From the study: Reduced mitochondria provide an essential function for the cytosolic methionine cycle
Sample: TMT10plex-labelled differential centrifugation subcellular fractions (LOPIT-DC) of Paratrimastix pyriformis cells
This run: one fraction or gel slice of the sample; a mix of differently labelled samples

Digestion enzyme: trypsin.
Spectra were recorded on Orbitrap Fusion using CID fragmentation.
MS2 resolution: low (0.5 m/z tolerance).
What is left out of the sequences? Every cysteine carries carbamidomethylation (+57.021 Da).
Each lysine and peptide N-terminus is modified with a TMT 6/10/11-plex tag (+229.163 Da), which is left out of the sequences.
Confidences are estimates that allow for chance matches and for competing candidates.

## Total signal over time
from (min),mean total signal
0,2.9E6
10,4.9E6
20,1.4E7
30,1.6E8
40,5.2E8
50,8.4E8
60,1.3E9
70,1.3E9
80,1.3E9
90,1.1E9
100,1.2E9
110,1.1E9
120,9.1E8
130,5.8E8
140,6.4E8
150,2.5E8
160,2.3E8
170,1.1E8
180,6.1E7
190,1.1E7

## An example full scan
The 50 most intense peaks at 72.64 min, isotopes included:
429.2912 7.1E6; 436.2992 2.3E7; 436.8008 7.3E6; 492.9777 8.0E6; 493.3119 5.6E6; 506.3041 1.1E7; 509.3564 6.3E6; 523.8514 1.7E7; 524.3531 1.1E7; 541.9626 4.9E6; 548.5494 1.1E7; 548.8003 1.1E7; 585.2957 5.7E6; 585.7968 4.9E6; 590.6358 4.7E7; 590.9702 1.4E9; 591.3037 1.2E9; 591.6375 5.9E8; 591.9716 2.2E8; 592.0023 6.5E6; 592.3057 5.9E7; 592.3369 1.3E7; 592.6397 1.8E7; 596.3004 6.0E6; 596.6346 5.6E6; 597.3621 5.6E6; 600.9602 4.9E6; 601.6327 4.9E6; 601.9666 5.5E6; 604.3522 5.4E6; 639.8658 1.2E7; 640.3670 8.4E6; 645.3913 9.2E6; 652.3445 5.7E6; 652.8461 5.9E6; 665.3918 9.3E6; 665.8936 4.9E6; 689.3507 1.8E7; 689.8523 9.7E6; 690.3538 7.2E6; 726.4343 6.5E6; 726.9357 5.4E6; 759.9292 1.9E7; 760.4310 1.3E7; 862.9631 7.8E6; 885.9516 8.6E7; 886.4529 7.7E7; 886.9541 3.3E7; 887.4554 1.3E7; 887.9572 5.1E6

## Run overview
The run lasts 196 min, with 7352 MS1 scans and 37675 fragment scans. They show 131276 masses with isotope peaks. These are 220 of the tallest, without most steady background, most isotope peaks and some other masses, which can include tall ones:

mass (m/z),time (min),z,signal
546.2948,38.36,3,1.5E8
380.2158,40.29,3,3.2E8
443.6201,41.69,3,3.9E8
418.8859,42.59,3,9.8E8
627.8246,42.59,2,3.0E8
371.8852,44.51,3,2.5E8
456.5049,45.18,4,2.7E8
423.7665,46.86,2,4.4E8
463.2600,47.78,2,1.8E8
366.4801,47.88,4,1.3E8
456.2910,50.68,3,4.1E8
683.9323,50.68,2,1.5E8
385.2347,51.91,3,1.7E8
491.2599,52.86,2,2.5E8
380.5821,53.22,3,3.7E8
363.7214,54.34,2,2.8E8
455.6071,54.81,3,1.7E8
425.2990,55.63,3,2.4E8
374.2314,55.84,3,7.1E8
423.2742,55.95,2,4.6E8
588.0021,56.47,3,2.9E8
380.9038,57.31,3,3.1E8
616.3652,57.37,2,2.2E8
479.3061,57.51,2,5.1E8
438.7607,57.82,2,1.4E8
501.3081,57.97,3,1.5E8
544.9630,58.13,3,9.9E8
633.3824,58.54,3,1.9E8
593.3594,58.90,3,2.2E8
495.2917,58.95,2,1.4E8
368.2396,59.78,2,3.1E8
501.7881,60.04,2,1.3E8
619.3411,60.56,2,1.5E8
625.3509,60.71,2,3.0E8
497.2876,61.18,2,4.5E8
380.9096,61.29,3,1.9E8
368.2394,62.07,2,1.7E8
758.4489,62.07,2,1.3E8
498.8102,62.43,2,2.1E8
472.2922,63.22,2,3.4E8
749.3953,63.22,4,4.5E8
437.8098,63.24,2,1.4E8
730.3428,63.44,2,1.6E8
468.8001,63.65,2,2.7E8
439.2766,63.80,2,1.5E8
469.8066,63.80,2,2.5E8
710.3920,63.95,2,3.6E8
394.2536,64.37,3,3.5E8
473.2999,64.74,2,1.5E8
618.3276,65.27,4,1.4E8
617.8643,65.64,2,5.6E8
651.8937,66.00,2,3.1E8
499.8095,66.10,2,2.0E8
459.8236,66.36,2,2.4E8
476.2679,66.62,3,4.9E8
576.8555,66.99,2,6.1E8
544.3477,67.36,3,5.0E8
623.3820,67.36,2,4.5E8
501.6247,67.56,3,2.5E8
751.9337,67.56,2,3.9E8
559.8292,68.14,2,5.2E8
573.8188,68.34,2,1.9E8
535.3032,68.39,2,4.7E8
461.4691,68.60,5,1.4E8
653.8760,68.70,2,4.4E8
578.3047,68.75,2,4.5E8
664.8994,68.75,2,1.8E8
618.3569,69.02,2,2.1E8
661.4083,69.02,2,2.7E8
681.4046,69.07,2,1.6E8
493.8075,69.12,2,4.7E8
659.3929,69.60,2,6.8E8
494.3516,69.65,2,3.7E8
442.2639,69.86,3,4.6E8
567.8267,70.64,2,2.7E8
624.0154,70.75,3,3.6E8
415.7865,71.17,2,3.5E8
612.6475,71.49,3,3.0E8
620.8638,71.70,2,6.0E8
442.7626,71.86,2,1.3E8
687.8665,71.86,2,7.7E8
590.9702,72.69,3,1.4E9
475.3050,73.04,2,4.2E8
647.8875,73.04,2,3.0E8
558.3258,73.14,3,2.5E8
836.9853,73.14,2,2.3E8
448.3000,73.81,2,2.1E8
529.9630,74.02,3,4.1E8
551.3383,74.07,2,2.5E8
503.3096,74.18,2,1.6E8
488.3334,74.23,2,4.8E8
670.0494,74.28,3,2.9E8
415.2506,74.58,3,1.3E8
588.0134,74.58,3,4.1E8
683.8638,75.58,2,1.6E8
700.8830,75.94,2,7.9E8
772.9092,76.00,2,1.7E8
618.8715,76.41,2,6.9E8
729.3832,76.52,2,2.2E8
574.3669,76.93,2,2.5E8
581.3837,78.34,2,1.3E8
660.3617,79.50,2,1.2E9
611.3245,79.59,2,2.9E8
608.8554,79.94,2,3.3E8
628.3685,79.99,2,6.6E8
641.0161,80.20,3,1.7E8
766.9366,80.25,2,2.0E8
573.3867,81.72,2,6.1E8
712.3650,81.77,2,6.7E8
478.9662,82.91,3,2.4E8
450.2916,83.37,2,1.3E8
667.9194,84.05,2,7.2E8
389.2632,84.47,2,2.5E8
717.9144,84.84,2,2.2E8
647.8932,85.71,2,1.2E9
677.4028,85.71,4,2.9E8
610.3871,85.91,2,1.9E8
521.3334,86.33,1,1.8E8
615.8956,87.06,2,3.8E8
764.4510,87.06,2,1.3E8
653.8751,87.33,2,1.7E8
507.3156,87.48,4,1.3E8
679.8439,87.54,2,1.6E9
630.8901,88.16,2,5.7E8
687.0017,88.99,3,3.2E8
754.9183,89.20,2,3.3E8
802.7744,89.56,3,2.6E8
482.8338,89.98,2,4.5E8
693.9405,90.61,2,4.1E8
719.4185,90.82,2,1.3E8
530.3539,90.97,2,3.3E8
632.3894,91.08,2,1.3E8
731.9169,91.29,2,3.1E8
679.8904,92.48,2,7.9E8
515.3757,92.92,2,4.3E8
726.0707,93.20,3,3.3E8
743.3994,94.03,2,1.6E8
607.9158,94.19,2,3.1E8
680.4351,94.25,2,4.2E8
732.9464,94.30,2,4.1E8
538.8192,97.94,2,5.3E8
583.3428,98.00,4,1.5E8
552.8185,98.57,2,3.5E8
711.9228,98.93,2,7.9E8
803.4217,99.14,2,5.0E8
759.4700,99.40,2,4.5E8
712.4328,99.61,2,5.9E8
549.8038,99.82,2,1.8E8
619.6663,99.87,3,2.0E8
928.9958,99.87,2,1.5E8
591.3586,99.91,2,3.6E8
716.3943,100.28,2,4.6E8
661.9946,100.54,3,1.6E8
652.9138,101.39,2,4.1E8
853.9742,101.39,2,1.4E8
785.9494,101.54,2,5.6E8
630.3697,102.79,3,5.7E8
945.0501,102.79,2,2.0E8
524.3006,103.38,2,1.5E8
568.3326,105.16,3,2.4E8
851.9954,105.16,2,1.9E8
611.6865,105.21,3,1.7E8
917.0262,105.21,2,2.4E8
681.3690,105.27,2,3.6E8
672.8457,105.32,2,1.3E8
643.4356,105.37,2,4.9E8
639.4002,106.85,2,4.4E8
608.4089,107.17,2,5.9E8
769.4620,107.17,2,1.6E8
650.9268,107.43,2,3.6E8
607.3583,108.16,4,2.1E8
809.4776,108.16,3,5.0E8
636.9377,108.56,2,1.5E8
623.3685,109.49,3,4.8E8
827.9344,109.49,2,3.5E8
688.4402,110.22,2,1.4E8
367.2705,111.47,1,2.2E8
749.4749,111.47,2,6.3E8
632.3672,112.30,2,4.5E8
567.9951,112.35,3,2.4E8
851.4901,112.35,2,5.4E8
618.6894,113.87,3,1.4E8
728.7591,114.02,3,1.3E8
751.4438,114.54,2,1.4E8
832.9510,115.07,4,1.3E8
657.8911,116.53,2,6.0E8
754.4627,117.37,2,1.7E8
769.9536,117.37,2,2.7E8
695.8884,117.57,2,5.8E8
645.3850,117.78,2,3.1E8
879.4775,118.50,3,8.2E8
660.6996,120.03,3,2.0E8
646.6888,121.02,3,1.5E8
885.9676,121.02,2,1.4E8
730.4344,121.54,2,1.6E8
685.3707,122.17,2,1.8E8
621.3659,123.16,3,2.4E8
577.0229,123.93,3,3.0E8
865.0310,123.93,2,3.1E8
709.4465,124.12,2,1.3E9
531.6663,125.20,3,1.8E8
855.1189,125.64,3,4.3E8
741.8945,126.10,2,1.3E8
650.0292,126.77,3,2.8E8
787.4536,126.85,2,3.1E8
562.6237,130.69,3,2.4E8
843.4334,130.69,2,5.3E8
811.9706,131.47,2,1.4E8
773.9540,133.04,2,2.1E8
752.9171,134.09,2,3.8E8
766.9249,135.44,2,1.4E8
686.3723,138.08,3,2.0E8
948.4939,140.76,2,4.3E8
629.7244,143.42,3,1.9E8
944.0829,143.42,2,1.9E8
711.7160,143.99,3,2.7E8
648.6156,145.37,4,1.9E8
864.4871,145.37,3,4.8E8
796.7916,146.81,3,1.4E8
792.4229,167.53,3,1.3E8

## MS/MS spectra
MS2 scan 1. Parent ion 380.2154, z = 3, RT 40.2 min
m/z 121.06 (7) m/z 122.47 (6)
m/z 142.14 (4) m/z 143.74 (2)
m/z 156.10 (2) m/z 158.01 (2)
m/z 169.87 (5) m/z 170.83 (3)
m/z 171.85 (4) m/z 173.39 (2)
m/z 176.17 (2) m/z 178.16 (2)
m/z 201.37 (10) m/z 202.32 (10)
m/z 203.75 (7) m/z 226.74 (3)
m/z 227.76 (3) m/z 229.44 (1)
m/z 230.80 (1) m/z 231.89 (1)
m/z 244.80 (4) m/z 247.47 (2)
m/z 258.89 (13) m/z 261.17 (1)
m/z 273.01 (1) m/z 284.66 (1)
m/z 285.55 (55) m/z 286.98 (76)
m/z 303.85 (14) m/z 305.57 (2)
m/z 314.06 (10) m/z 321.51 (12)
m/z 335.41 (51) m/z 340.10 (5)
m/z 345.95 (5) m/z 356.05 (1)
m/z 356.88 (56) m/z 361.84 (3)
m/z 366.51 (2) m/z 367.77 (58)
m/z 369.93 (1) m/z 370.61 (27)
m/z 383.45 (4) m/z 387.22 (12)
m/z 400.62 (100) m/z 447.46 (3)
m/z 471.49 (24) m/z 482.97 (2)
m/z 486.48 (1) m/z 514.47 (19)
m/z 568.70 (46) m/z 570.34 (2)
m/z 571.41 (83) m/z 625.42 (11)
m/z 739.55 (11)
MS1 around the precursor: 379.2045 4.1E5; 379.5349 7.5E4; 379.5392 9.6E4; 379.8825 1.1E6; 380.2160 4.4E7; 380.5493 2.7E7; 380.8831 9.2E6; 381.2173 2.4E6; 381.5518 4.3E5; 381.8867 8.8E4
Ion assignments:
370.61 → b5++
400.62 → y4+
447.46 → b7++
471.49 → y5+
514.47 → b2+
568.70 → y6+
571.41 → b3+
625.42 → y7+
739.55 → b5+
Candidate peptides:
* HFGPAPGAR (90%)
Source protein: 60S ribosomal protein L18-2 (PAPYR_6502, A0ABQ8UIS3)

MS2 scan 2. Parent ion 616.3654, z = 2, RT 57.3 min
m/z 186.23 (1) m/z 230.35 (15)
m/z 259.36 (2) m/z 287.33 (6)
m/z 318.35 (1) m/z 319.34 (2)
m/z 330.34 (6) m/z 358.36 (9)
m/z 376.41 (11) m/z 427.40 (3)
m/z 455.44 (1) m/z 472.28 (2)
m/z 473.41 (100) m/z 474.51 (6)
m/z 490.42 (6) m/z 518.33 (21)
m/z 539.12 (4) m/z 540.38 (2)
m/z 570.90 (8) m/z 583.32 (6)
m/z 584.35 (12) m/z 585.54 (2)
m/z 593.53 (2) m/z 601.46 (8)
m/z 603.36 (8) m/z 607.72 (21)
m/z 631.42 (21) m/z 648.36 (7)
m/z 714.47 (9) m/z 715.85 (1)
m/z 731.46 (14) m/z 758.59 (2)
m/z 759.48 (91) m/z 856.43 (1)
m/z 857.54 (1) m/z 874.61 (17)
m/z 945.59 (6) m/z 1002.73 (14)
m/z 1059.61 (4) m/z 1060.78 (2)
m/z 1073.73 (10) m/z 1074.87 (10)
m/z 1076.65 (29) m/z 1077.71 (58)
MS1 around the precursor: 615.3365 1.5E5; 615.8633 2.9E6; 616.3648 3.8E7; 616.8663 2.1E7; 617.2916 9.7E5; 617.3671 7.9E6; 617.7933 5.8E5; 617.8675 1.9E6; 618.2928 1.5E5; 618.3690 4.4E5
Ion assignments:
287.33 → b1+
330.34 → a2+
358.36 → b2+ or y1-H2O+
376.41 → y1+
455.44 → y2-H2O+
473.41 → y2+
474.51 → y2+ M+1
490.42 → a3+
518.33 → b3+
583.32 → y3-H2O+
584.35 → y3-NH3+
585.54 → y3-NH3+ M+1
601.46 → y3+
603.36 → a4+
607.72 → p-H2O++
631.42 → b4+
714.47 → y4+
731.46 → a5+
759.48 → b5+
874.61 → y5+
945.59 → y6+
Candidate peptides:
* GACLQPK (99%)
Source protein: Ribosomal protein L32 (PAPYR_203, A0ABQ8UV44)

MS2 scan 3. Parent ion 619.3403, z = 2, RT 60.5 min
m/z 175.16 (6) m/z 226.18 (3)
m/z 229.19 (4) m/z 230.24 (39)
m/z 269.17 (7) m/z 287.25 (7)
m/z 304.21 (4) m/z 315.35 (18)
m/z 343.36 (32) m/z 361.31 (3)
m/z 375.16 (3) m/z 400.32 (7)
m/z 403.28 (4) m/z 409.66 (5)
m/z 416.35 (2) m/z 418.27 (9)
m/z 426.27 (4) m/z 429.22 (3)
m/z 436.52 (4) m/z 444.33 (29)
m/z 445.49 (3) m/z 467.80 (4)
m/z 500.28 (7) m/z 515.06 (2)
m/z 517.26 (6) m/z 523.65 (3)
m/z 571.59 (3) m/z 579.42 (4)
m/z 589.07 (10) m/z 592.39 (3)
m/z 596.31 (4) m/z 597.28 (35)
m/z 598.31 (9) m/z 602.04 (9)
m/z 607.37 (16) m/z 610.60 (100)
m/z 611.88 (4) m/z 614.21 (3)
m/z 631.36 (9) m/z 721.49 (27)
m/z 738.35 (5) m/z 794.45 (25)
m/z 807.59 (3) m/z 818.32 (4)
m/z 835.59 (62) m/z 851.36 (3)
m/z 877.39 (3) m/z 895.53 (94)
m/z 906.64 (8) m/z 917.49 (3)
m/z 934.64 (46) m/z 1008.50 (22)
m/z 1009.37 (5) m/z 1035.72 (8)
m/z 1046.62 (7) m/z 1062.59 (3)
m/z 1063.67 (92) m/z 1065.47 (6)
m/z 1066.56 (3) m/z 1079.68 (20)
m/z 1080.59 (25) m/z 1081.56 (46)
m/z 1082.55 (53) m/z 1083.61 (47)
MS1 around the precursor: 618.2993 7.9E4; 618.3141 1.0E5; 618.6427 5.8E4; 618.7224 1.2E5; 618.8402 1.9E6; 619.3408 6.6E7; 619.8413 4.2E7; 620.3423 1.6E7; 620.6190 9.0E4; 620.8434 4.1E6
Ion assignments:
175.16 → y1+
287.25 → y2-NH3+
304.21 → y2+
315.35 → a1+
343.36 → b1+
403.28 → y3+
416.35 → a2+
444.33 → b2+
445.49 → b2+ M+1
500.28 → y4-NH3+
517.26 → y4+
579.42 → a3+
607.37 → b3+
610.60 → p-H2O++
631.36 → y5+
721.49 → b4+
794.45 → y6+
807.59 → a5+
835.59 → b5+
895.53 → y7+
906.64 → a6+
917.49 → b6-NH3+
934.64 → b6+
1035.72 → a7+
1046.62 → b7-NH3+
1063.67 → b7+
Candidate peptides:
* LTYNNVER (99%)
Source protein: GTP-binding nuclear protein (PAPYR_169, A0ABQ8UYU6)

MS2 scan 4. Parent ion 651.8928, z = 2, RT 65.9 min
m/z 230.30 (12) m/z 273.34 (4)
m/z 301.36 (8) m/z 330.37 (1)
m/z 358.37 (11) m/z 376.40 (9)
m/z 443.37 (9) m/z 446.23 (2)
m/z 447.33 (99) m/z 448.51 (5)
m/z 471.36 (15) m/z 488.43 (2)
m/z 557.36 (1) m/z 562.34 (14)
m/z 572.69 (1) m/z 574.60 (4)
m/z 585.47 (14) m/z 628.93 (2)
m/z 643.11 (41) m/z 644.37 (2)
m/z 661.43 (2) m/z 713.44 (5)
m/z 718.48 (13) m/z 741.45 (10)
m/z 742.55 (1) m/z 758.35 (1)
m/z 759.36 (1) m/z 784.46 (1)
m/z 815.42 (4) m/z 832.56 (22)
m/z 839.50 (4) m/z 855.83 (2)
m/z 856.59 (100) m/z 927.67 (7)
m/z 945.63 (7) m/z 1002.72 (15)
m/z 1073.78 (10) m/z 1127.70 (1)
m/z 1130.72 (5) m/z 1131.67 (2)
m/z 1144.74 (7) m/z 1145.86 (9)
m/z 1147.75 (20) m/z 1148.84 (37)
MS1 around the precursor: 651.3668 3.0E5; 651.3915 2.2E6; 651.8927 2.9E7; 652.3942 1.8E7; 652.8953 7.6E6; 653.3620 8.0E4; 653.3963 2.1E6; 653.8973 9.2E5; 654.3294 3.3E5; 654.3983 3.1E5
Ion assignments:
273.34 → a1+
301.36 → b1+
330.37 → a2+
358.37 → b2+
376.40 → y1+
443.37 → a3+
447.33 → y2+
448.51 → y2+ M+1
471.36 → b3+
562.34 → y3+
585.47 → b4+
643.11 → p-H2O++
644.37 → y4-NH3+
661.43 → y4+
718.48 → y5+
741.45 → b6+
742.55 → b6+ M+1
815.42 → y6-NH3+
832.56 → y6+
839.50 → b7-NH3+
856.59 → b7+
945.63 → y7+
1002.72 → y8+
Candidate peptides:
* AGINGVDAK (99%)
Source protein: 60S ribosomal protein L13 (PAPYR_9281, A0ABQ8UEC2)

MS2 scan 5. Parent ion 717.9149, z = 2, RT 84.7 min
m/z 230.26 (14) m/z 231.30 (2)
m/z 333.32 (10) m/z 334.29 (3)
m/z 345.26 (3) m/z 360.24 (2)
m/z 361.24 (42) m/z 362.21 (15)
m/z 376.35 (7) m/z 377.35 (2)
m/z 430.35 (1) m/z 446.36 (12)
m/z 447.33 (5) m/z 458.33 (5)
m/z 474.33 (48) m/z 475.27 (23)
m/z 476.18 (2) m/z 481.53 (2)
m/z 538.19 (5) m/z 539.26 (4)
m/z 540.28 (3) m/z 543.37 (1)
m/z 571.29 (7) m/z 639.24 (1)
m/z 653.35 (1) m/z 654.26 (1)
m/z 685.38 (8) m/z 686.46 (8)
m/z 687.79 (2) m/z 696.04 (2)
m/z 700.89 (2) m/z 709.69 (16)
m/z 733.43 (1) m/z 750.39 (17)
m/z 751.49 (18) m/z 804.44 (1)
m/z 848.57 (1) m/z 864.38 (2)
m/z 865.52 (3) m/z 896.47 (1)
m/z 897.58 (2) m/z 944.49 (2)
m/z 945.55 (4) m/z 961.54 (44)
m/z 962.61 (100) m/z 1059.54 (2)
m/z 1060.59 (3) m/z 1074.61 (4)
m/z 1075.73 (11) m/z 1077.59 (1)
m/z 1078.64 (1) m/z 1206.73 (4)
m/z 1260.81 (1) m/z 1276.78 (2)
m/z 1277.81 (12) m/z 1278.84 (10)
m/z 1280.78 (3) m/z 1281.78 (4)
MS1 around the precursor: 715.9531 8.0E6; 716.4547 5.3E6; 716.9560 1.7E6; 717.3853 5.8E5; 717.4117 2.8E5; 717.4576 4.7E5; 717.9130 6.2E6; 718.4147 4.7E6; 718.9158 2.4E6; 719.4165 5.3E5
Ion assignments:
333.32 → a1+
361.24 → b1+
362.21 → b1+ M+1
376.35 → y1+
377.35 → y1+ M+1
446.36 → a2+
474.33 → b2+
543.37 → a3+
571.29 → b3+
653.35 → y3+
685.38 → b4+
709.69 → p-NH3++
750.39 → y4+
864.38 → y5+
896.47 → b6+
944.49 → y6-NH3+
961.54 → y6+
1059.54 → b7+
1074.61 → y7+
Candidate peptides:
* MIPNPNYK (99%)
Source protein: Calnexin 1 (PAPYR_8154, A0ABQ8UFE8)

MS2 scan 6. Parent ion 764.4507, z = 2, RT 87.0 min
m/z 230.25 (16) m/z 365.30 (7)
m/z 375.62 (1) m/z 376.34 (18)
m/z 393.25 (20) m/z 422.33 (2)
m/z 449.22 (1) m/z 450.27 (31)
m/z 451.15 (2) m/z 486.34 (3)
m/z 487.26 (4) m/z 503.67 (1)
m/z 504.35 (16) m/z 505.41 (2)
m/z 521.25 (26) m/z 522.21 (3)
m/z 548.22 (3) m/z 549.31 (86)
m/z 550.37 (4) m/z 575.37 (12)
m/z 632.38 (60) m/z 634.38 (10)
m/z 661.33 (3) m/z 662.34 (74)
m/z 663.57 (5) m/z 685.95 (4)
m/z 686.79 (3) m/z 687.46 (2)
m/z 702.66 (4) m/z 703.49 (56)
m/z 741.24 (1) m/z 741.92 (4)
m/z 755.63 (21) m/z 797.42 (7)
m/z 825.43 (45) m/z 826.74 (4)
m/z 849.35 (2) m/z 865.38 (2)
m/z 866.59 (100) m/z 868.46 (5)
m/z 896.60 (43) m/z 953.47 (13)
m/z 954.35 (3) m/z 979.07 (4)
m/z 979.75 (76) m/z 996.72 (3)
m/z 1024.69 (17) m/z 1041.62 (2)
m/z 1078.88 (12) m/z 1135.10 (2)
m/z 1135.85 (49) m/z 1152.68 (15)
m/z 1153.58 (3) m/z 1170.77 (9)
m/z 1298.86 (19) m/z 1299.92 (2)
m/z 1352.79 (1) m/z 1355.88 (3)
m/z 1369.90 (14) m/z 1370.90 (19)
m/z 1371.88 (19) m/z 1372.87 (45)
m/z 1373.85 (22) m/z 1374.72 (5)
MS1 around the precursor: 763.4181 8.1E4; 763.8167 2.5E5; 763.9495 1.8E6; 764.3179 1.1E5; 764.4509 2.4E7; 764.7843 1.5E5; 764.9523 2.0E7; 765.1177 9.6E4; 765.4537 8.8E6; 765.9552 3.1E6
Ion assignments:
365.30 → a1+
376.34 → y1+
393.25 → b1+
422.33 → a2+
450.27 → b2+
451.15 → b2+ M+1
486.34 → y2-H2O+
487.26 → y2-NH3+
504.35 → y2+
505.41 → y2+ M+1
521.25 → a3+
549.31 → b3+
550.37 → b3+ M+1
575.37 → y3+
632.38 → y4+
634.38 → a4+
662.34 → b4+
703.49 → y5+
755.63 → p-H2O++
797.42 → a5+
825.43 → b5+
866.59 → y6+
868.46 → a6+
896.60 → b6+
953.47 → b7+
954.35 → b7+ M+1
979.75 → y7+
996.72 → a8+
1024.69 → b8+
1078.88 → y8+
1135.85 → y9+
1152.68 → b9+
1153.58 → b9+ M+1
Candidate peptides:
* YGVIYAGAQK (99%)
Source protein: Phosphoserine aminotransferase (PAPYR_1542, A0ABQ8URU9)

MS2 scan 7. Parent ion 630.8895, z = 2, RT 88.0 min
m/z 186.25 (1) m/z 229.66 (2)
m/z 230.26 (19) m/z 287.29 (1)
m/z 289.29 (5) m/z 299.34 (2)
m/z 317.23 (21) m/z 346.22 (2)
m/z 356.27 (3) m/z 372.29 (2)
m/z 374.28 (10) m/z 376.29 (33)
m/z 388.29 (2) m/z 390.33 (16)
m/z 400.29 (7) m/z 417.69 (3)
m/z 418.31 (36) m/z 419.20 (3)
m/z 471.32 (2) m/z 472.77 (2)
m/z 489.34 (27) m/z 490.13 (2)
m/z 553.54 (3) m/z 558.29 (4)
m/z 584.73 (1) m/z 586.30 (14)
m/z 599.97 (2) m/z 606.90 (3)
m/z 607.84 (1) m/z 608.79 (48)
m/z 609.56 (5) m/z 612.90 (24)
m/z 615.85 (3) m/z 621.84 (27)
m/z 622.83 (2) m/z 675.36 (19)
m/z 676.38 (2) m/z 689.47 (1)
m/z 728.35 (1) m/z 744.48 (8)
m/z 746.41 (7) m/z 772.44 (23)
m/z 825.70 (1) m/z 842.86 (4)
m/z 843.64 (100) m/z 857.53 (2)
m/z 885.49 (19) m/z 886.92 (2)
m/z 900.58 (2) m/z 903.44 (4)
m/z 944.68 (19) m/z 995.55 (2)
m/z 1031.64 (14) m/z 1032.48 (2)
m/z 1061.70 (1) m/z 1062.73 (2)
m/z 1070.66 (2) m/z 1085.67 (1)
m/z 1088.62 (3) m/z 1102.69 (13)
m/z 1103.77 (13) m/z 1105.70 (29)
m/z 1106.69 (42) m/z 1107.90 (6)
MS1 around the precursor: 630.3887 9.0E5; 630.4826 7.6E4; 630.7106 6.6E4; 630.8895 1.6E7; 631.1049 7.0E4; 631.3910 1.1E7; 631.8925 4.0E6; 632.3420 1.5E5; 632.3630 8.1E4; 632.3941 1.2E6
Ion assignments:
289.29 → a1+
317.23 → b1+
376.29 → y1+
390.33 → a2+
400.29 → b2-H2O+
418.31 → b2+
419.20 → b2+ M+1
489.34 → y2+
558.29 → a4+
586.30 → b4+
621.84 → p-H2O++
675.36 → y3+
676.38 → y3+ M+1
744.48 → a5+
746.41 → y4+
772.44 → b5+
843.64 → y5+
857.53 → a6+
885.49 → b6+
944.68 → y6+
Candidate peptides:
* STPAWLK (99%)
Source protein: 40S ribosomal protein S13 (PAPYR_401, A0ABQ8V238)

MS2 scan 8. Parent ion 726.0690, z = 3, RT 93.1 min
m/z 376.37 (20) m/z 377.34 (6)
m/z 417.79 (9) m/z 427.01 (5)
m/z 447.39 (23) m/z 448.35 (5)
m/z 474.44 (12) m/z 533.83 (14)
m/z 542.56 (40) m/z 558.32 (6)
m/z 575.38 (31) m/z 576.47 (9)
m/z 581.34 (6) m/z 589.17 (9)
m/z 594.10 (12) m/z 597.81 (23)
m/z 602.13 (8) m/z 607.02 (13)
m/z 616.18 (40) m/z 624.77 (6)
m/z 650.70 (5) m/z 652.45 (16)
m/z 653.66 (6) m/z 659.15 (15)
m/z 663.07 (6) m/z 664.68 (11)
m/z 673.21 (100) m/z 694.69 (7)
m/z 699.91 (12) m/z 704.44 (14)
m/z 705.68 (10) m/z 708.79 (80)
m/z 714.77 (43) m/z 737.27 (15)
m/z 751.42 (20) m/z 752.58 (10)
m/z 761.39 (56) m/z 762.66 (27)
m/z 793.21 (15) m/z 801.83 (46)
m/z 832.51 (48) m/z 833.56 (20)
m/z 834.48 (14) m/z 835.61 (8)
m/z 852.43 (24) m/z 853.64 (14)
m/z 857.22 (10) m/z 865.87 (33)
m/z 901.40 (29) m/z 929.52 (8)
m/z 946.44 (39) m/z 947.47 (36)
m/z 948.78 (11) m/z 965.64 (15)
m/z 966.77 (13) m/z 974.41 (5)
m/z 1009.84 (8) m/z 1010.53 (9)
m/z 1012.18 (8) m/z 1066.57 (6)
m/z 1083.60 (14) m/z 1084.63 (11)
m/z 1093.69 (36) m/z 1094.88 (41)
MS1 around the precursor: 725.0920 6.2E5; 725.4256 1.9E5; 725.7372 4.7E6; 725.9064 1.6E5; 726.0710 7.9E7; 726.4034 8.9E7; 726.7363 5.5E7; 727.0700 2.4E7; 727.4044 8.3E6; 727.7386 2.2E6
Ion assignments:
376.37 → y1+
447.39 → y2+
448.35 → y2+ M+1
542.56 → y8++
558.32 → y3-NH3+
575.38 → y3+
576.47 → y3+ M+1
581.34 → b3+
616.18 → b9++
652.45 → b4+
663.07 → y10++
673.21 → b10++
704.44 → y4+
708.79 → b11++
737.27 → b12++
751.42 → b5+
752.58 → b5+ M+1
761.39 → y5+
801.83 → b13++
832.51 → y6+
833.56 → y6+ M+1
852.43 → b6+
865.87 → b14++
929.52 → y7-NH3+
946.44 → y7+
965.64 → b7+
1066.57 → y8-NH3+
1083.60 → y8+
1084.63 → y8+ M+1
1093.69 → b8+
Candidate peptides:
* FGFAVTIQHNAGEQAK (99%)
Source protein: NAD(P) transhydrogenase, mitochondrial (PAPYR_8461, B0F474)

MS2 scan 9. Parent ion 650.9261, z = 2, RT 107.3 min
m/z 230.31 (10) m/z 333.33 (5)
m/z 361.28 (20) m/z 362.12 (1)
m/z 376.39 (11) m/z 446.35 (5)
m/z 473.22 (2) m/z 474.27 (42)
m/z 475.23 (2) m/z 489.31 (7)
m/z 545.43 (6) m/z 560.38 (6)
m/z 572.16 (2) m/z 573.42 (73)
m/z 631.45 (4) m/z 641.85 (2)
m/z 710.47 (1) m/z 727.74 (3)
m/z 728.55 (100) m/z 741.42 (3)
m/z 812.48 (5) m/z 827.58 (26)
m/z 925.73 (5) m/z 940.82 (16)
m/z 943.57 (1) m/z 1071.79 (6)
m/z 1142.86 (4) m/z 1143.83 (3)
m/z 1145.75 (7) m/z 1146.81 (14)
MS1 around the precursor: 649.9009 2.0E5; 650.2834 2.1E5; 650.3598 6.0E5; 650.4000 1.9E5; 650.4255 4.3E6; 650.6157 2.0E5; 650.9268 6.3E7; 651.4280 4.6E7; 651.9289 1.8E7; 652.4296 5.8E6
Ion assignments:
333.33 → a1+
361.28 → b1+
362.12 → b1+ M+1
376.39 → y1+
446.35 → a2+
474.27 → b2+
475.23 → b2+ M+1
489.31 → y2+
545.43 → a3+
560.38 → y3+
573.42 → b3+
631.45 → y4+
641.85 → p-H2O++
710.47 → y5-H2O+
728.55 → y5+
741.42 → b5+
812.48 → b6+
827.58 → y6+
925.73 → b7+
940.82 → y7+
Candidate peptides:
* MIVPAALK (99%)
Source protein: 60S ribosomal protein L13a (PAPYR_5686, A0ABQ8UI61)

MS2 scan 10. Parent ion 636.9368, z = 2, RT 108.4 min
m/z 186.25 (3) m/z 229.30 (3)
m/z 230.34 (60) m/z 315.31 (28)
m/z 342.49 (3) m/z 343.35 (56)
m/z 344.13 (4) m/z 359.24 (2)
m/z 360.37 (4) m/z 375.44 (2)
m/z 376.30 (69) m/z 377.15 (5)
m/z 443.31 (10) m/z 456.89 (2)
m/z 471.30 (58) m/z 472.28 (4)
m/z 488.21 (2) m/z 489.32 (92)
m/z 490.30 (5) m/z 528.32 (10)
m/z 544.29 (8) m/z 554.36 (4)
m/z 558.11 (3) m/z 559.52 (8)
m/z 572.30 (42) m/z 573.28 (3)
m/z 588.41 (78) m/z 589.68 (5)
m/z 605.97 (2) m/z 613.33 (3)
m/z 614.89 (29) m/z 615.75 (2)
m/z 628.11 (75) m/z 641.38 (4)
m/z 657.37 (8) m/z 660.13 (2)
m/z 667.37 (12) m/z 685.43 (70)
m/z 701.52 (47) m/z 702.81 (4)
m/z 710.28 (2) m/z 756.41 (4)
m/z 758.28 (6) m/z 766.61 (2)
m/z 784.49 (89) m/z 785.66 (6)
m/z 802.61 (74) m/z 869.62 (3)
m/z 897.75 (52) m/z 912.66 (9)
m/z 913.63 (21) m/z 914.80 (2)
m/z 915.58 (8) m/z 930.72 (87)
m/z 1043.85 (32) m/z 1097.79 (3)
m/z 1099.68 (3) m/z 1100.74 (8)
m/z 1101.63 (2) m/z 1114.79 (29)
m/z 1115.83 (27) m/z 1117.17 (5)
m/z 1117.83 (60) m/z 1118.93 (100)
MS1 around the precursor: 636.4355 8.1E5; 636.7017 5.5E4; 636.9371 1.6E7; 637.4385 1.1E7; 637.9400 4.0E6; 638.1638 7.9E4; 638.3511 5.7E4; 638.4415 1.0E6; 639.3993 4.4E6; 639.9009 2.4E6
Ion assignments:
315.31 → a1+
343.35 → b1+
359.24 → y1-NH3+
376.30 → y1+
377.15 → y1+ M+1
443.31 → a2+
471.30 → b2+
489.32 → y2+
490.30 → y2+ M+1
544.29 → a3+
554.36 → b3-H2O+
572.30 → b3+
573.28 → b3+ M+1
588.41 → y3+
628.11 → p-H2O++
657.37 → a4+
667.37 → b4-H2O+
685.43 → b4+
701.52 → y4+
766.61 → b5-H2O+
784.49 → b5+
785.66 → b5+ M+1
802.61 → y5+
869.62 → a6+
912.66 → y6-H2O+
913.63 → y6-NH3+
914.80 → y6-NH3+ M+1
930.72 → y6+
Candidate peptides:
* LQTLVLK (99%)
Source protein: 40S ribosomal protein S9-2 (PAPYR_5108, A0ABQ8UIJ8)

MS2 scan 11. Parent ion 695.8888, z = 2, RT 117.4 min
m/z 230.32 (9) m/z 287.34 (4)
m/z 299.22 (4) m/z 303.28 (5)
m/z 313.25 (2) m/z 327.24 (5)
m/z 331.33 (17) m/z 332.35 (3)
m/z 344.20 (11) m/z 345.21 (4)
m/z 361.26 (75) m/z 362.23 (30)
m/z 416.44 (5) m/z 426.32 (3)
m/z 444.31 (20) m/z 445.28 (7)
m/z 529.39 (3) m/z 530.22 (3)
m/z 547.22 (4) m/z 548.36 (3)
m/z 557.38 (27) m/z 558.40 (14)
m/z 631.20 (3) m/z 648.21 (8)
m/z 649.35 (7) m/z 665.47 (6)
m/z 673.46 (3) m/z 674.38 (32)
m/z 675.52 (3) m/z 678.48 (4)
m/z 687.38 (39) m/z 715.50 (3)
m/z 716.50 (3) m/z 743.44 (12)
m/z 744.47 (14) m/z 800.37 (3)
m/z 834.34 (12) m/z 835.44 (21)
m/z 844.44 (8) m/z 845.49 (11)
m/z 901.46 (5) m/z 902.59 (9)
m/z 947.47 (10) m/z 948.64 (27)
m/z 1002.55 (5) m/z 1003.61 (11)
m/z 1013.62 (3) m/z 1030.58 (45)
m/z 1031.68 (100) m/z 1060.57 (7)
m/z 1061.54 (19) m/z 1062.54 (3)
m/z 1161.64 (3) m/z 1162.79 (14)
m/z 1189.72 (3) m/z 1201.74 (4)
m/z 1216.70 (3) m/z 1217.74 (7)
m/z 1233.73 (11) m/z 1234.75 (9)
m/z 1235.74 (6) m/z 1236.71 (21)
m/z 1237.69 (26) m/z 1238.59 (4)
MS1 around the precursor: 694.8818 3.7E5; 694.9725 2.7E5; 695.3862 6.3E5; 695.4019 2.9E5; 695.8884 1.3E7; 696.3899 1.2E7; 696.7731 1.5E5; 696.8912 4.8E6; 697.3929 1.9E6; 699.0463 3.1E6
Ion assignments:
303.28 → a1+
331.33 → b1+
344.20 → y2-NH3+
361.26 → y2+
416.44 → a2+
426.32 → b2-H2O+
444.31 → b2+
445.28 → b2+ M+1
529.39 → a3+
547.22 → y4+
557.38 → b3+
631.20 → y5-NH3+
648.21 → y5+
715.50 → a4+
743.44 → b4+
834.34 → y6+
844.44 → b5+
901.46 → b6+
947.47 → y7+
1002.55 → a7+
1030.58 → b7+
1060.57 → y8+
1216.70 → b8+
Candidate peptides:
* TILWTGEWR (99%)
Source protein: Protein ARV (PAPYR_5407, A0ABQ8UI20)

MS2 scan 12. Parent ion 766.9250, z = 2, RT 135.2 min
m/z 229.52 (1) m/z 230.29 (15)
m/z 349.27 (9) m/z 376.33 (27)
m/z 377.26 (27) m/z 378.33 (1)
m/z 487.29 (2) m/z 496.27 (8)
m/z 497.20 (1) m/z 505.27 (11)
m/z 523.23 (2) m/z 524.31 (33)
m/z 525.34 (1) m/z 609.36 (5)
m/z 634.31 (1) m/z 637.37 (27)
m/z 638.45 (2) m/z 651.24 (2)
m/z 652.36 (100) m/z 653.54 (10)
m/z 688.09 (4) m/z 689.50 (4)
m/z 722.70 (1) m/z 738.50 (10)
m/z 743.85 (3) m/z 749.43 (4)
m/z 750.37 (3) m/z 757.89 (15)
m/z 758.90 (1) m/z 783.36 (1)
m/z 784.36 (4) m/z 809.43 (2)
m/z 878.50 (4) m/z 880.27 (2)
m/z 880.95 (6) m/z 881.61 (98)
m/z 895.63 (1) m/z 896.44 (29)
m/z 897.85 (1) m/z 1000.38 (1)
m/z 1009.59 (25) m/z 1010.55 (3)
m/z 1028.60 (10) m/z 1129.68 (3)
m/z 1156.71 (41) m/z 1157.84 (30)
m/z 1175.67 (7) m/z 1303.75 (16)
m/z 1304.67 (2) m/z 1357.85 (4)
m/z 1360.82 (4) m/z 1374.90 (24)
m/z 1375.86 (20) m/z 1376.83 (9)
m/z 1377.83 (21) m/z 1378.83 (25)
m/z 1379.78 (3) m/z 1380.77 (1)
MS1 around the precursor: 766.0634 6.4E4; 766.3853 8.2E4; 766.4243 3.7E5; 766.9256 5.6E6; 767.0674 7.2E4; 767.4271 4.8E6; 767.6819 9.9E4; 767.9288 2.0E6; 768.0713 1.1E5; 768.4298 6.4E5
Ion assignments:
349.27 → a1+
376.33 → y1+
377.26 → b1+
378.33 → b1+ M+1
505.27 → y2+ or y6++
524.31 → b2+
525.34 → b2+ M+1
609.36 → a3+
637.37 → b3+
638.45 → b3+ M+1
652.36 → y3+
653.54 → y3+ M+1
738.50 → a4+
749.43 → y4-H2O+
757.89 → p-H2O++
878.50 → y5-H2O+
881.61 → b5+
896.44 → y5+
1009.59 → y6+
1028.60 → b6+
1129.68 → a7+
1156.71 → y7+
1157.84 → y7+ M+1
Candidate peptides:
* FFLEDFEK (99%)
Source protein: Vacuolar proton pump subunit B (PAPYR_10012, A0ABQ8U8N5)

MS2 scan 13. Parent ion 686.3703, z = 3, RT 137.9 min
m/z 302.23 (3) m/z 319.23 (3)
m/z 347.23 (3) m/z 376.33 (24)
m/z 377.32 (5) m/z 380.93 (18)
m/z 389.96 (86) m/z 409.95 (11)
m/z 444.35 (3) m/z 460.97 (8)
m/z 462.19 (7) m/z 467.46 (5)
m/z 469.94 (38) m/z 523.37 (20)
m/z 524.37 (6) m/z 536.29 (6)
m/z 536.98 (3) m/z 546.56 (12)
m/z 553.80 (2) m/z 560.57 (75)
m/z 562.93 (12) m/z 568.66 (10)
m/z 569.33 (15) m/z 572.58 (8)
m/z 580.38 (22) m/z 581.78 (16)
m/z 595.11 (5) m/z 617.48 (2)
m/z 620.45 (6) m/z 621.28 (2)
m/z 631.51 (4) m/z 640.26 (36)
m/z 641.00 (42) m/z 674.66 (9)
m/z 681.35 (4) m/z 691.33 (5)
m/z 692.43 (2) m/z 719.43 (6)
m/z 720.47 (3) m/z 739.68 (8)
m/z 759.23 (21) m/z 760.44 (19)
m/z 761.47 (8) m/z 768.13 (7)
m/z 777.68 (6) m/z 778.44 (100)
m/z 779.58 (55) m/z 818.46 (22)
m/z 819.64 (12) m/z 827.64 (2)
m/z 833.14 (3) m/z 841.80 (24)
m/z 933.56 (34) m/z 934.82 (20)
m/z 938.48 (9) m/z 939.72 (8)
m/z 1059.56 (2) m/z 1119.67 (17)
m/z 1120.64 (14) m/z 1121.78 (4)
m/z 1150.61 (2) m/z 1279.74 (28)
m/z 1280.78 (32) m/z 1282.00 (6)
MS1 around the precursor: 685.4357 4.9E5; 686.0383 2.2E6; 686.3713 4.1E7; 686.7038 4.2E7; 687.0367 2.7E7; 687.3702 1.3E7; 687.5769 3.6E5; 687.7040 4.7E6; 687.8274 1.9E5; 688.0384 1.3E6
Ion assignments:
376.33 → y1+
377.32 → y1+ M+1
389.96 → y5++
409.95 → b5++
444.35 → b2+
467.46 → b6++
469.94 → y6++
523.37 → y2+
524.37 → y2+ M+1
553.80 → y7-H2O++
560.57 → b7++
562.93 → y7++
580.38 → y3+
620.45 → y8++
631.51 → b8-H2O++
640.26 → b8++
681.35 → y4+
719.43 → b4+
720.47 → b4+ M+1
768.13 → b11++
778.44 → y5+
779.58 → y5+ M+1
818.46 → b5+
819.64 → b5+ M+1
841.80 → b12++
933.56 → b6+
938.48 → y6+
1119.67 → b7+
1120.64 → b7+ M+1
1279.74 → b8+
Candidate peptides:
* TIQFVDWCPTGFK (99%)
Source protein: Tubulin alpha chain (PAPYR_3322, A0ABQ8UMB2)

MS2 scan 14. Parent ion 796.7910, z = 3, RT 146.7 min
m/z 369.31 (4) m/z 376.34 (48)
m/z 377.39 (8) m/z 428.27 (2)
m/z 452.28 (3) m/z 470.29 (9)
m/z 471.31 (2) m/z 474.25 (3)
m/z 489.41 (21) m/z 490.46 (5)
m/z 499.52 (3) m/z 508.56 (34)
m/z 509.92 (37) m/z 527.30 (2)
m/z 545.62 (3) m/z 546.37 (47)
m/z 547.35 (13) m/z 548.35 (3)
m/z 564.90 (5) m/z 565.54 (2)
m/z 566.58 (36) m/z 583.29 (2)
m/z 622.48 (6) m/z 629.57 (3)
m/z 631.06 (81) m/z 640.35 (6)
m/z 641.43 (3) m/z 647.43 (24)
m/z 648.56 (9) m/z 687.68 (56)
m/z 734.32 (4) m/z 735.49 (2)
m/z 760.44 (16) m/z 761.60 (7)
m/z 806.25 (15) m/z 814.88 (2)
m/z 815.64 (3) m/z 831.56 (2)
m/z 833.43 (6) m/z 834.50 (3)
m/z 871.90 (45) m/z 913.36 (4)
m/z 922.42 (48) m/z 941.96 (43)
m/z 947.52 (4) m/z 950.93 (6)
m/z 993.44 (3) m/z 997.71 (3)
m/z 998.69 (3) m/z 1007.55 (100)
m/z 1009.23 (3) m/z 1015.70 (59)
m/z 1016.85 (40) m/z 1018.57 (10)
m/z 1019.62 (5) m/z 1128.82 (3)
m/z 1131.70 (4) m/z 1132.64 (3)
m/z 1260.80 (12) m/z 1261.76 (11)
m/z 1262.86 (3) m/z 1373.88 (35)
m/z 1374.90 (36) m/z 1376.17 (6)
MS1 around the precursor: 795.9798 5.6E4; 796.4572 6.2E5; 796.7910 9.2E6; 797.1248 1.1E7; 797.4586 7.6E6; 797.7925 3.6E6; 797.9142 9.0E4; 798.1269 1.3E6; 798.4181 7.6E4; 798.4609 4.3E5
Ion assignments:
376.34 → y1+
377.39 → y1+ M+1
489.41 → y2+
490.46 → y2+ M+1
508.56 → y8++
509.92 → b9++
546.37 → y3+
547.35 → y3+ M+1
564.90 → y9++
566.58 → b10++
631.06 → b11++
647.43 → y4+
648.56 → y4+ M+1
687.68 → b12++
734.32 → b6+
735.49 → b6+ M+1
760.44 → y5+
761.60 → y5+ M+1
806.25 → b15-H2O++
814.88 → b15++
831.56 → y6+
833.43 → b7+
834.50 → b7+ M+1
871.90 → b16++
922.42 → b17++
947.52 → b8+
997.71 → y8-H2O+
1015.70 → y8+
1016.85 → y8+ M+1
1018.57 → b9+
1019.62 → b9+ M+1
1128.82 → y9+
1131.70 → b10+
1132.64 → b10+ M+1
1260.80 → b11+
1261.76 → b11+ M+1
1373.88 → b12+
1374.90 → b12+ M+1
Candidate peptides:
* GGGFGEVNALEIPSAITGIK (99%)
Source protein: Trehalase (PAPYR_6111, A0ABQ8UFV5)

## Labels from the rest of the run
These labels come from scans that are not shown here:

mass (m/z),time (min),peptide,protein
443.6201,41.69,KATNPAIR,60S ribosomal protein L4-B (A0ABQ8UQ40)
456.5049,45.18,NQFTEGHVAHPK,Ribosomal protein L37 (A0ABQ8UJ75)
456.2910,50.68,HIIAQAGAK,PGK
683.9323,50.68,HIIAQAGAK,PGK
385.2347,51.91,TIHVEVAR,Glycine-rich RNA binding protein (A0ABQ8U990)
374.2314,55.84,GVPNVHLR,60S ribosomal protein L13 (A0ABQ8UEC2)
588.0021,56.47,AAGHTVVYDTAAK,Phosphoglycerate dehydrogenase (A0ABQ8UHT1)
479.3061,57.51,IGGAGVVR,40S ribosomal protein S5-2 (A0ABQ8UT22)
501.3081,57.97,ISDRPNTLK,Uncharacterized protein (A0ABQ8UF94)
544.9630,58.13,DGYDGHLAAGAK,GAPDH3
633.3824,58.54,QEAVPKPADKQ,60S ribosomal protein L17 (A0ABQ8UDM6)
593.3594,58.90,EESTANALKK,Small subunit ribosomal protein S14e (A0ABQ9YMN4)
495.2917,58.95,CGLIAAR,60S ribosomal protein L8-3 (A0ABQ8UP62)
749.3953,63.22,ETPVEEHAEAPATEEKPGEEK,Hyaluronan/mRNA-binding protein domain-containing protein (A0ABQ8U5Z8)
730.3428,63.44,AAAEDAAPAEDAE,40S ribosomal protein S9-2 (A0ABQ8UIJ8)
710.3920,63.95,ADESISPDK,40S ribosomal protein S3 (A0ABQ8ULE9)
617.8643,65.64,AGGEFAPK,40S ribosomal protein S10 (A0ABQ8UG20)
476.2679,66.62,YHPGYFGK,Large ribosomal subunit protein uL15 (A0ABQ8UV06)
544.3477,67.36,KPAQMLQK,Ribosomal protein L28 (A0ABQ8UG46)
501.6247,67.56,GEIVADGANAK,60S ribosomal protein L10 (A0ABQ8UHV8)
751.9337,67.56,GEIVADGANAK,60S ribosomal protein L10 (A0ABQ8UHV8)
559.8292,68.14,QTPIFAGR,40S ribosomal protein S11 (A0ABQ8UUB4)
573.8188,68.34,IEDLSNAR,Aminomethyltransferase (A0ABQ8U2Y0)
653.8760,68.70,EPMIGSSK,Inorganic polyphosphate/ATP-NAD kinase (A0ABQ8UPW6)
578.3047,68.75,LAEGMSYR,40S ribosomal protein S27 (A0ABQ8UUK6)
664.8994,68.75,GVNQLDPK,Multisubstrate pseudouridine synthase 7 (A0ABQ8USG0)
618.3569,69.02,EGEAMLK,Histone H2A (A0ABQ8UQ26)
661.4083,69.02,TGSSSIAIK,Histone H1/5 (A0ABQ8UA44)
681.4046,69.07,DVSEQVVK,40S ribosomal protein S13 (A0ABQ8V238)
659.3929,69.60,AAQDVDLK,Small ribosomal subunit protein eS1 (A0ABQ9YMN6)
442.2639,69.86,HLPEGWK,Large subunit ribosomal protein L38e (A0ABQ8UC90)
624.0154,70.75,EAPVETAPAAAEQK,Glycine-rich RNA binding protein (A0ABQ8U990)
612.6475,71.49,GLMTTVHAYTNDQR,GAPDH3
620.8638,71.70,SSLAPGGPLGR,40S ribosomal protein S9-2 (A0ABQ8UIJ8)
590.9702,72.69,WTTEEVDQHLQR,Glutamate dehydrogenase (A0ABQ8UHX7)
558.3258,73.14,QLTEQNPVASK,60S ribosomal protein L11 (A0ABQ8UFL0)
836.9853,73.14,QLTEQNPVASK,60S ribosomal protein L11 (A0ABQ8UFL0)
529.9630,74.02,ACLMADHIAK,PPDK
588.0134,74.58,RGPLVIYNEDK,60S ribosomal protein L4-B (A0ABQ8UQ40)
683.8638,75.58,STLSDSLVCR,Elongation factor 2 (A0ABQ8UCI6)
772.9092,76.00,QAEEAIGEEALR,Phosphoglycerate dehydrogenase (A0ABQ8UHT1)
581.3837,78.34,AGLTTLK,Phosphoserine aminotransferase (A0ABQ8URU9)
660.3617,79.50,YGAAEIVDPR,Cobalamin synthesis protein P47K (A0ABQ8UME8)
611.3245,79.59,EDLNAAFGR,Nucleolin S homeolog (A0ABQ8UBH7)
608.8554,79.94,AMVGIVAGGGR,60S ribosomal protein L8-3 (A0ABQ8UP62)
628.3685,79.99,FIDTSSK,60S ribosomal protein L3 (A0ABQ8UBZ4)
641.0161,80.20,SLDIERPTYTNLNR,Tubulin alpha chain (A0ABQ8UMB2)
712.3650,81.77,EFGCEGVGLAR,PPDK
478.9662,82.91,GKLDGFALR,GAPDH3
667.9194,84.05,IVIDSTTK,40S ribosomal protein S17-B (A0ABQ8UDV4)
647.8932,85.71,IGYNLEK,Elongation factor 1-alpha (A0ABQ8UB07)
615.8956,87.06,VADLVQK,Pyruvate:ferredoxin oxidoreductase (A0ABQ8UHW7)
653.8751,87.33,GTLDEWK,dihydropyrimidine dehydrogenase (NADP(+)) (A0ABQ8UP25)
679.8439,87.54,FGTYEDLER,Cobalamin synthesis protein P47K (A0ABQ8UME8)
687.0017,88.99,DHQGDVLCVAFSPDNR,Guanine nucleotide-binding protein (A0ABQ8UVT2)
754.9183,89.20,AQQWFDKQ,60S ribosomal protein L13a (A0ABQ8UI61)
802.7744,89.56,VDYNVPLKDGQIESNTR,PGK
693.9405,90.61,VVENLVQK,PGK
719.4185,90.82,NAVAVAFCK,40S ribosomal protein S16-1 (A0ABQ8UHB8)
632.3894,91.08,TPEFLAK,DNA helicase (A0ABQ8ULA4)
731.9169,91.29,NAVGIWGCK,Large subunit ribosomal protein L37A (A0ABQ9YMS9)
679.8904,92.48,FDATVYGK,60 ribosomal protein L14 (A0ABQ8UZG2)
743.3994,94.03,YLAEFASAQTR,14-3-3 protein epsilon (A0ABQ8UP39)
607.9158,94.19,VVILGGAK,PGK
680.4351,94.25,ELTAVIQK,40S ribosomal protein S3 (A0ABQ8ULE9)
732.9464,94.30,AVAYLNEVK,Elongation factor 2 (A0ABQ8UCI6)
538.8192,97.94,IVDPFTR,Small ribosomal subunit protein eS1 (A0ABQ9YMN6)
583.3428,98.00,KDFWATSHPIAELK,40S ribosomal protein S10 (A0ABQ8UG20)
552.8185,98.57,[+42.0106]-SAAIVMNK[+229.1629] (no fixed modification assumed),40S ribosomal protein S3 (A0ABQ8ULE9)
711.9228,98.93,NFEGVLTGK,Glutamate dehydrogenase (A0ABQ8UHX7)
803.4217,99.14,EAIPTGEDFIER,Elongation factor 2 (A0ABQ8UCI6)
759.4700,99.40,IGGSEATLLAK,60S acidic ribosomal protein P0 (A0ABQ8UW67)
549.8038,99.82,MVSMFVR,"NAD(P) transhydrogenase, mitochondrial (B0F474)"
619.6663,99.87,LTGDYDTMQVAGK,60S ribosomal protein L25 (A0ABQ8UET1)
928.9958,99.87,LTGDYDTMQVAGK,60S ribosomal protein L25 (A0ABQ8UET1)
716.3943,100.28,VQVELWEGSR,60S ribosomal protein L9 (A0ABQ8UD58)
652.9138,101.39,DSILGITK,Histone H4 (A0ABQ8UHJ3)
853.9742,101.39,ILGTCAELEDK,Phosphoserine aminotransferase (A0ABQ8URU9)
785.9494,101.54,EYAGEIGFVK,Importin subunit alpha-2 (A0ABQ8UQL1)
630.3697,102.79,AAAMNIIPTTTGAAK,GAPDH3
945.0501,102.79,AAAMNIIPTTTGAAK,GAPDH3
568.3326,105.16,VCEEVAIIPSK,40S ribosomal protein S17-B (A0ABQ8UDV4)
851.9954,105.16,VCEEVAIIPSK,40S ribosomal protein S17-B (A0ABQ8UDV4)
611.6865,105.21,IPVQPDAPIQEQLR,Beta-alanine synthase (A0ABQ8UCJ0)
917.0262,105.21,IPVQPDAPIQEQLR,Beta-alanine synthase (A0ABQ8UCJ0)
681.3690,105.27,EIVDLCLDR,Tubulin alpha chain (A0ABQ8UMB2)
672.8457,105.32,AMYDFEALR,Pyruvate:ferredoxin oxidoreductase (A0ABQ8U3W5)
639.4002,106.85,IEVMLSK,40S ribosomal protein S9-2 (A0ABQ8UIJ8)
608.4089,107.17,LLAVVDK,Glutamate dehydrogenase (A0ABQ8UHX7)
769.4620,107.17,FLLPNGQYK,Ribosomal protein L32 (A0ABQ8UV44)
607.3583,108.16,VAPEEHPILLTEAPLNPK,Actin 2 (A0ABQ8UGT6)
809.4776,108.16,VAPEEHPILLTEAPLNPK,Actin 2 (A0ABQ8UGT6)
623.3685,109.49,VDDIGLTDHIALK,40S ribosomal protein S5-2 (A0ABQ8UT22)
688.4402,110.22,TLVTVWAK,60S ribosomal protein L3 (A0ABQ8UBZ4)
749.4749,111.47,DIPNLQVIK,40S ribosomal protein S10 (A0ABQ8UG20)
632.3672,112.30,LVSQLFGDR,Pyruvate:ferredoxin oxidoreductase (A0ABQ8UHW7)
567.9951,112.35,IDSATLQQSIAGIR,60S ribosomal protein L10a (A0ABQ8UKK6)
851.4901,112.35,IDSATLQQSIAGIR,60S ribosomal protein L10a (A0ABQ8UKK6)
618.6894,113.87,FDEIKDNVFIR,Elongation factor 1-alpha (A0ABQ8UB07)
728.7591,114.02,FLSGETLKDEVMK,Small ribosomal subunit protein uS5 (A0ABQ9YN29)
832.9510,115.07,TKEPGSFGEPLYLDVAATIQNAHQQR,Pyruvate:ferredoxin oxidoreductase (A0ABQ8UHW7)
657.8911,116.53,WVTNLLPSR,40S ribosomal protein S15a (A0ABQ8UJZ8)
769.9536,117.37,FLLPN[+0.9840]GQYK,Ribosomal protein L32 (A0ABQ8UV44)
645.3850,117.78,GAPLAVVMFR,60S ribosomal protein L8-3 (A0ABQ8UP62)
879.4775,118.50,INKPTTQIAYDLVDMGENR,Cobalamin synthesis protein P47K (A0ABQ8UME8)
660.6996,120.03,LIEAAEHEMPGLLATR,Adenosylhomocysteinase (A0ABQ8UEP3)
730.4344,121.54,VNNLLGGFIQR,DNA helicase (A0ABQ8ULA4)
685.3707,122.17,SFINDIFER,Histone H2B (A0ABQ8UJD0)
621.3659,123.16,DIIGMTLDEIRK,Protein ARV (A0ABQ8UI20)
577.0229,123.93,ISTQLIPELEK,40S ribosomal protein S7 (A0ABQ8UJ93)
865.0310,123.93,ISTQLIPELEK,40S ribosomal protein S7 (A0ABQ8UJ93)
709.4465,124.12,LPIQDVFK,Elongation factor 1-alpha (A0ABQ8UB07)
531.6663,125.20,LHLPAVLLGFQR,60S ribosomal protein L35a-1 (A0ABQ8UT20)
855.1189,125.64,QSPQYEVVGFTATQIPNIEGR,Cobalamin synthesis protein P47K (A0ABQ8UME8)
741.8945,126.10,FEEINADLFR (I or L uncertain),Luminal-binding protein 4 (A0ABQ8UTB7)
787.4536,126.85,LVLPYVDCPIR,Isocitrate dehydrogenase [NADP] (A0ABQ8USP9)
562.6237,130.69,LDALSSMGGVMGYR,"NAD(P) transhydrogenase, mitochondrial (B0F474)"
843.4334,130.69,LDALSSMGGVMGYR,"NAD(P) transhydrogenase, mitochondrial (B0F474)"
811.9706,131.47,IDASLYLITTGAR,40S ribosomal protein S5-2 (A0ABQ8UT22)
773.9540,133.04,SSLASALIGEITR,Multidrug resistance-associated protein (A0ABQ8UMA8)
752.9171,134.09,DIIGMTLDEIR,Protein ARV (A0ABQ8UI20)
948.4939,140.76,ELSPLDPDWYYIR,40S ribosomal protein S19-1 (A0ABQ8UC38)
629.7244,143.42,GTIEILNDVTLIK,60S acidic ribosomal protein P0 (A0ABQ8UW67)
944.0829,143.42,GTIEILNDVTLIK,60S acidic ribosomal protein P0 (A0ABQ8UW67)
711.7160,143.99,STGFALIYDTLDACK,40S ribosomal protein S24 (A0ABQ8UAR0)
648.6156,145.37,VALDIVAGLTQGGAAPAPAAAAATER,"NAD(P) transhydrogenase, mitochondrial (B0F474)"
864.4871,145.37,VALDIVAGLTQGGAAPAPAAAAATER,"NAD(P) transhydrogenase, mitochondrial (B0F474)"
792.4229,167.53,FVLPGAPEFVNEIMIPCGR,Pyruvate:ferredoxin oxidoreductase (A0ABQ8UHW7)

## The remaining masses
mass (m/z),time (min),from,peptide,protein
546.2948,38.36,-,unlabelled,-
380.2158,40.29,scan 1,HFGPAPGAR,60S ribosomal protein L18-2 (A0ABQ8UIS3)
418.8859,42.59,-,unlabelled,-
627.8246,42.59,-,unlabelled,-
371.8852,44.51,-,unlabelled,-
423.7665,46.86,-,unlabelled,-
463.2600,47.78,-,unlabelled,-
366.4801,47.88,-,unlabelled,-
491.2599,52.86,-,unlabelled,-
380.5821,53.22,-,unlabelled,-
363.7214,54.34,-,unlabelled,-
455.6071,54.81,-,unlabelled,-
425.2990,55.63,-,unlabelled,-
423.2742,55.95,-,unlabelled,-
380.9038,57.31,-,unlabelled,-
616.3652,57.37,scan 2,GACLQPK,Ribosomal protein L32 (A0ABQ8UV44)
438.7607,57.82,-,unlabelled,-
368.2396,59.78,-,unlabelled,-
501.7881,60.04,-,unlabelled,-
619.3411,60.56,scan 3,LTYNNVER,GTP-binding nuclear protein (A0ABQ8UYU6)
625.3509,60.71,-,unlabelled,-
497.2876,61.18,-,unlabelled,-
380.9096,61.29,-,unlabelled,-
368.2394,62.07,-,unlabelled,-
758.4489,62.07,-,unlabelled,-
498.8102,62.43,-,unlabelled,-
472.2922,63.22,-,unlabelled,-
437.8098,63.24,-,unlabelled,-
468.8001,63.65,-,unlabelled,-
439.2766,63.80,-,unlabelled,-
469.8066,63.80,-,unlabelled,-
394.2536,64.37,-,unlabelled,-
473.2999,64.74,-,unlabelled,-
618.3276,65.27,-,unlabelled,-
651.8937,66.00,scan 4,AGINGVDAK,60S ribosomal protein L13 (A0ABQ8UEC2)
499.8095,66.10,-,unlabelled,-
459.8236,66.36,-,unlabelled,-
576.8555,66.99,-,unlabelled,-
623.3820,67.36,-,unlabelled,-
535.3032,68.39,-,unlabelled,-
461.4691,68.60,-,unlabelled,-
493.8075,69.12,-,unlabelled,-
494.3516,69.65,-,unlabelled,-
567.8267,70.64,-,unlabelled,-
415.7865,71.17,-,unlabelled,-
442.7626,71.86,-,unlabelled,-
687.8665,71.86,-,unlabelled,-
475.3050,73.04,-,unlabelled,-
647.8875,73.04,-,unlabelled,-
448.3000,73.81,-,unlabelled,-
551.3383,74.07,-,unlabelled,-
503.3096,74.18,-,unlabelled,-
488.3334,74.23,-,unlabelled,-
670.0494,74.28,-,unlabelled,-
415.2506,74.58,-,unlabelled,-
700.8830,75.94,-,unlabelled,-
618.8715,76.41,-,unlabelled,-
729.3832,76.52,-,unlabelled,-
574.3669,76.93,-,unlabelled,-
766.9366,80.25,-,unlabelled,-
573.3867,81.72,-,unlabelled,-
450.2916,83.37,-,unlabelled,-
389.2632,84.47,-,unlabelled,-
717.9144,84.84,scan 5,MIPNPNYK,Calnexin 1 (A0ABQ8UFE8)
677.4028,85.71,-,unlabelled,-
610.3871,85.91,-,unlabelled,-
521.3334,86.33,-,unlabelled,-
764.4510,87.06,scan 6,YGVIYAGAQK,Phosphoserine aminotransferase (A0ABQ8URU9)
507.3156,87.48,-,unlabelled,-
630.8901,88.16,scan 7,STPAWLK,40S ribosomal protein S13 (A0ABQ8V238)
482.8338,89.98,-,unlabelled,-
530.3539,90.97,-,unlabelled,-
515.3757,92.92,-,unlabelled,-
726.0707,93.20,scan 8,FGFAVTIQHNAGEQAK,"NAD(P) transhydrogenase, mitochondrial (B0F474)"
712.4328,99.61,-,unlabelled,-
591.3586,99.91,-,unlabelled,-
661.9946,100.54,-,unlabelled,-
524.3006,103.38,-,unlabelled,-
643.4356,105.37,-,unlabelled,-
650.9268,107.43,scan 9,MIVPAALK,60S ribosomal protein L13a (A0ABQ8UI61)
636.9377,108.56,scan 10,LQTLVLK,40S ribosomal protein S9-2 (A0ABQ8UIJ8)
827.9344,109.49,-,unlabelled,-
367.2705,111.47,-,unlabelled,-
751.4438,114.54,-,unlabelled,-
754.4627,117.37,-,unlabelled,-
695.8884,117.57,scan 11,TILWTGEWR,Protein ARV (A0ABQ8UI20)
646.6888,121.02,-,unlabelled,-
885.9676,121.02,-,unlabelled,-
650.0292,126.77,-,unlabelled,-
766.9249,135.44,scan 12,FFLEDFEK,Vacuolar proton pump subunit B (A0ABQ8U8N5)
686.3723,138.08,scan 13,TIQFVDWCPTGFK,Tubulin alpha chain (A0ABQ8UMB2)
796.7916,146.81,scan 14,GGGFGEVNALEIPSAITGIK,Trehalase (A0ABQ8UFV5)

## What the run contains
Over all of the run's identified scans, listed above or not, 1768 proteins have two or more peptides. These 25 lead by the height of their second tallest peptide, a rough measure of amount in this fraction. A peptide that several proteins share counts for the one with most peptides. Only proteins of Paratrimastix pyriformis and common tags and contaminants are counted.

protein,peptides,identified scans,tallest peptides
"Cobalamin synthesis protein P47K (PAPYR_6463, A0ABQ8UME8)",33,60,1.6E9 1.2E9 8.2E8
"Elongation factor 1-alpha (PAPYR_8223, A0ABQ8UB07)",20,30,1.3E9 1.2E9 1.4E8
"Glutamate dehydrogenase (PAPYR_6291, A0ABQ8UHX7)",54,86,1.4E9 1.0E9 7.9E8
"Glyceraldehyde-3-phosphate dehydrogenase (GAPDH3, A0SNX1)",27,50,9.9E8 5.7E8 3.0E8
"40S ribosomal protein S10 (PAPYR_6032, A0ABQ8UG20)",7,12,6.3E8 5.6E8 1.5E8
"NAD(P) transhydrogenase, mitochondrial (PAPYR_8461, B0F474)",69,150,7.7E8 5.3E8 4.8E8
"Small ribosomal subunit protein eS1 (PAPYR_7899, A0ABQ9YMN6)",20,32,6.8E8 5.3E8 1.4E8
"40S ribosomal protein S5-2 (PAPYR_2054, A0ABQ8UT22)",11,15,5.1E8 4.8E8 1.4E8
"40S ribosomal protein S9-2 (PAPYR_5108, A0ABQ8UIJ8)",11,20,6.0E8 4.4E8 1.6E8
"Pyruvate, phosphate dikinase (PPDK, A0SNX6)",61,101,6.7E8 4.1E8 9.7E7
"Elongation factor 2 (PAPYR_8680, A0ABQ8UCI6)",40,64,5.0E8 4.1E8 1.6E8
"Phosphoglycerate kinase (PGK, A0SNX2)",34,51,4.1E8 4.1E8 3.1E8
"60S ribosomal protein L4-B (PAPYR_3199, A0ABQ8UQ40)",20,26,4.1E8 3.9E8 3.5E7
"Pyruvate:ferredoxin oxidoreductase (PAPYR_5359, A0ABQ8UHW7)",72,107,4.5E8 3.8E8 1.3E8
"Protein ARV (PAPYR_5407, A0ABQ8UI20)",6,8,5.8E8 3.8E8 2.4E8
"40S ribosomal protein S3 (PAPYR_4798, A0ABQ8ULE9)",17,35,4.2E8 3.6E8 3.5E8
"60S ribosomal protein L13a (PAPYR_5686, A0ABQ8UI61)",9,17,3.6E8 3.3E8 6.8E7
"60S ribosomal protein L8-3 (PAPYR_2809, A0ABQ8UP62)",14,17,3.3E8 3.1E8 1.4E8
"60S ribosomal protein L13 (PAPYR_9281, A0ABQ8UEC2)",8,12,7.1E8 3.1E8 4.4E6
"40S ribosomal protein S17-B (PAPYR_7054, A0ABQ8UDV4)",8,12,7.2E8 2.4E8 1.2E7
"40S ribosomal protein S13 (PAPYR_401, A0ABQ8V238)",7,21,5.7E8 2.3E8 1.6E8
"Ribosomal protein L32 (PAPYR_203, A0ABQ8UV44)",8,15,2.7E8 2.2E8 1.1E8
"Tubulin alpha chain (PAPYR_3322, A0ABQ8UMB2)",26,39,3.6E8 2.0E8 1.7E8
"60S acidic ribosomal protein P0 (PAPYR_723, A0ABQ8UW67)",12,23,4.5E8 1.9E8 3.9E7
"Histone H2B (PAPYR_3997, A0ABQ8UJD0)",11,19,1.3E9 1.8E8 1.1E8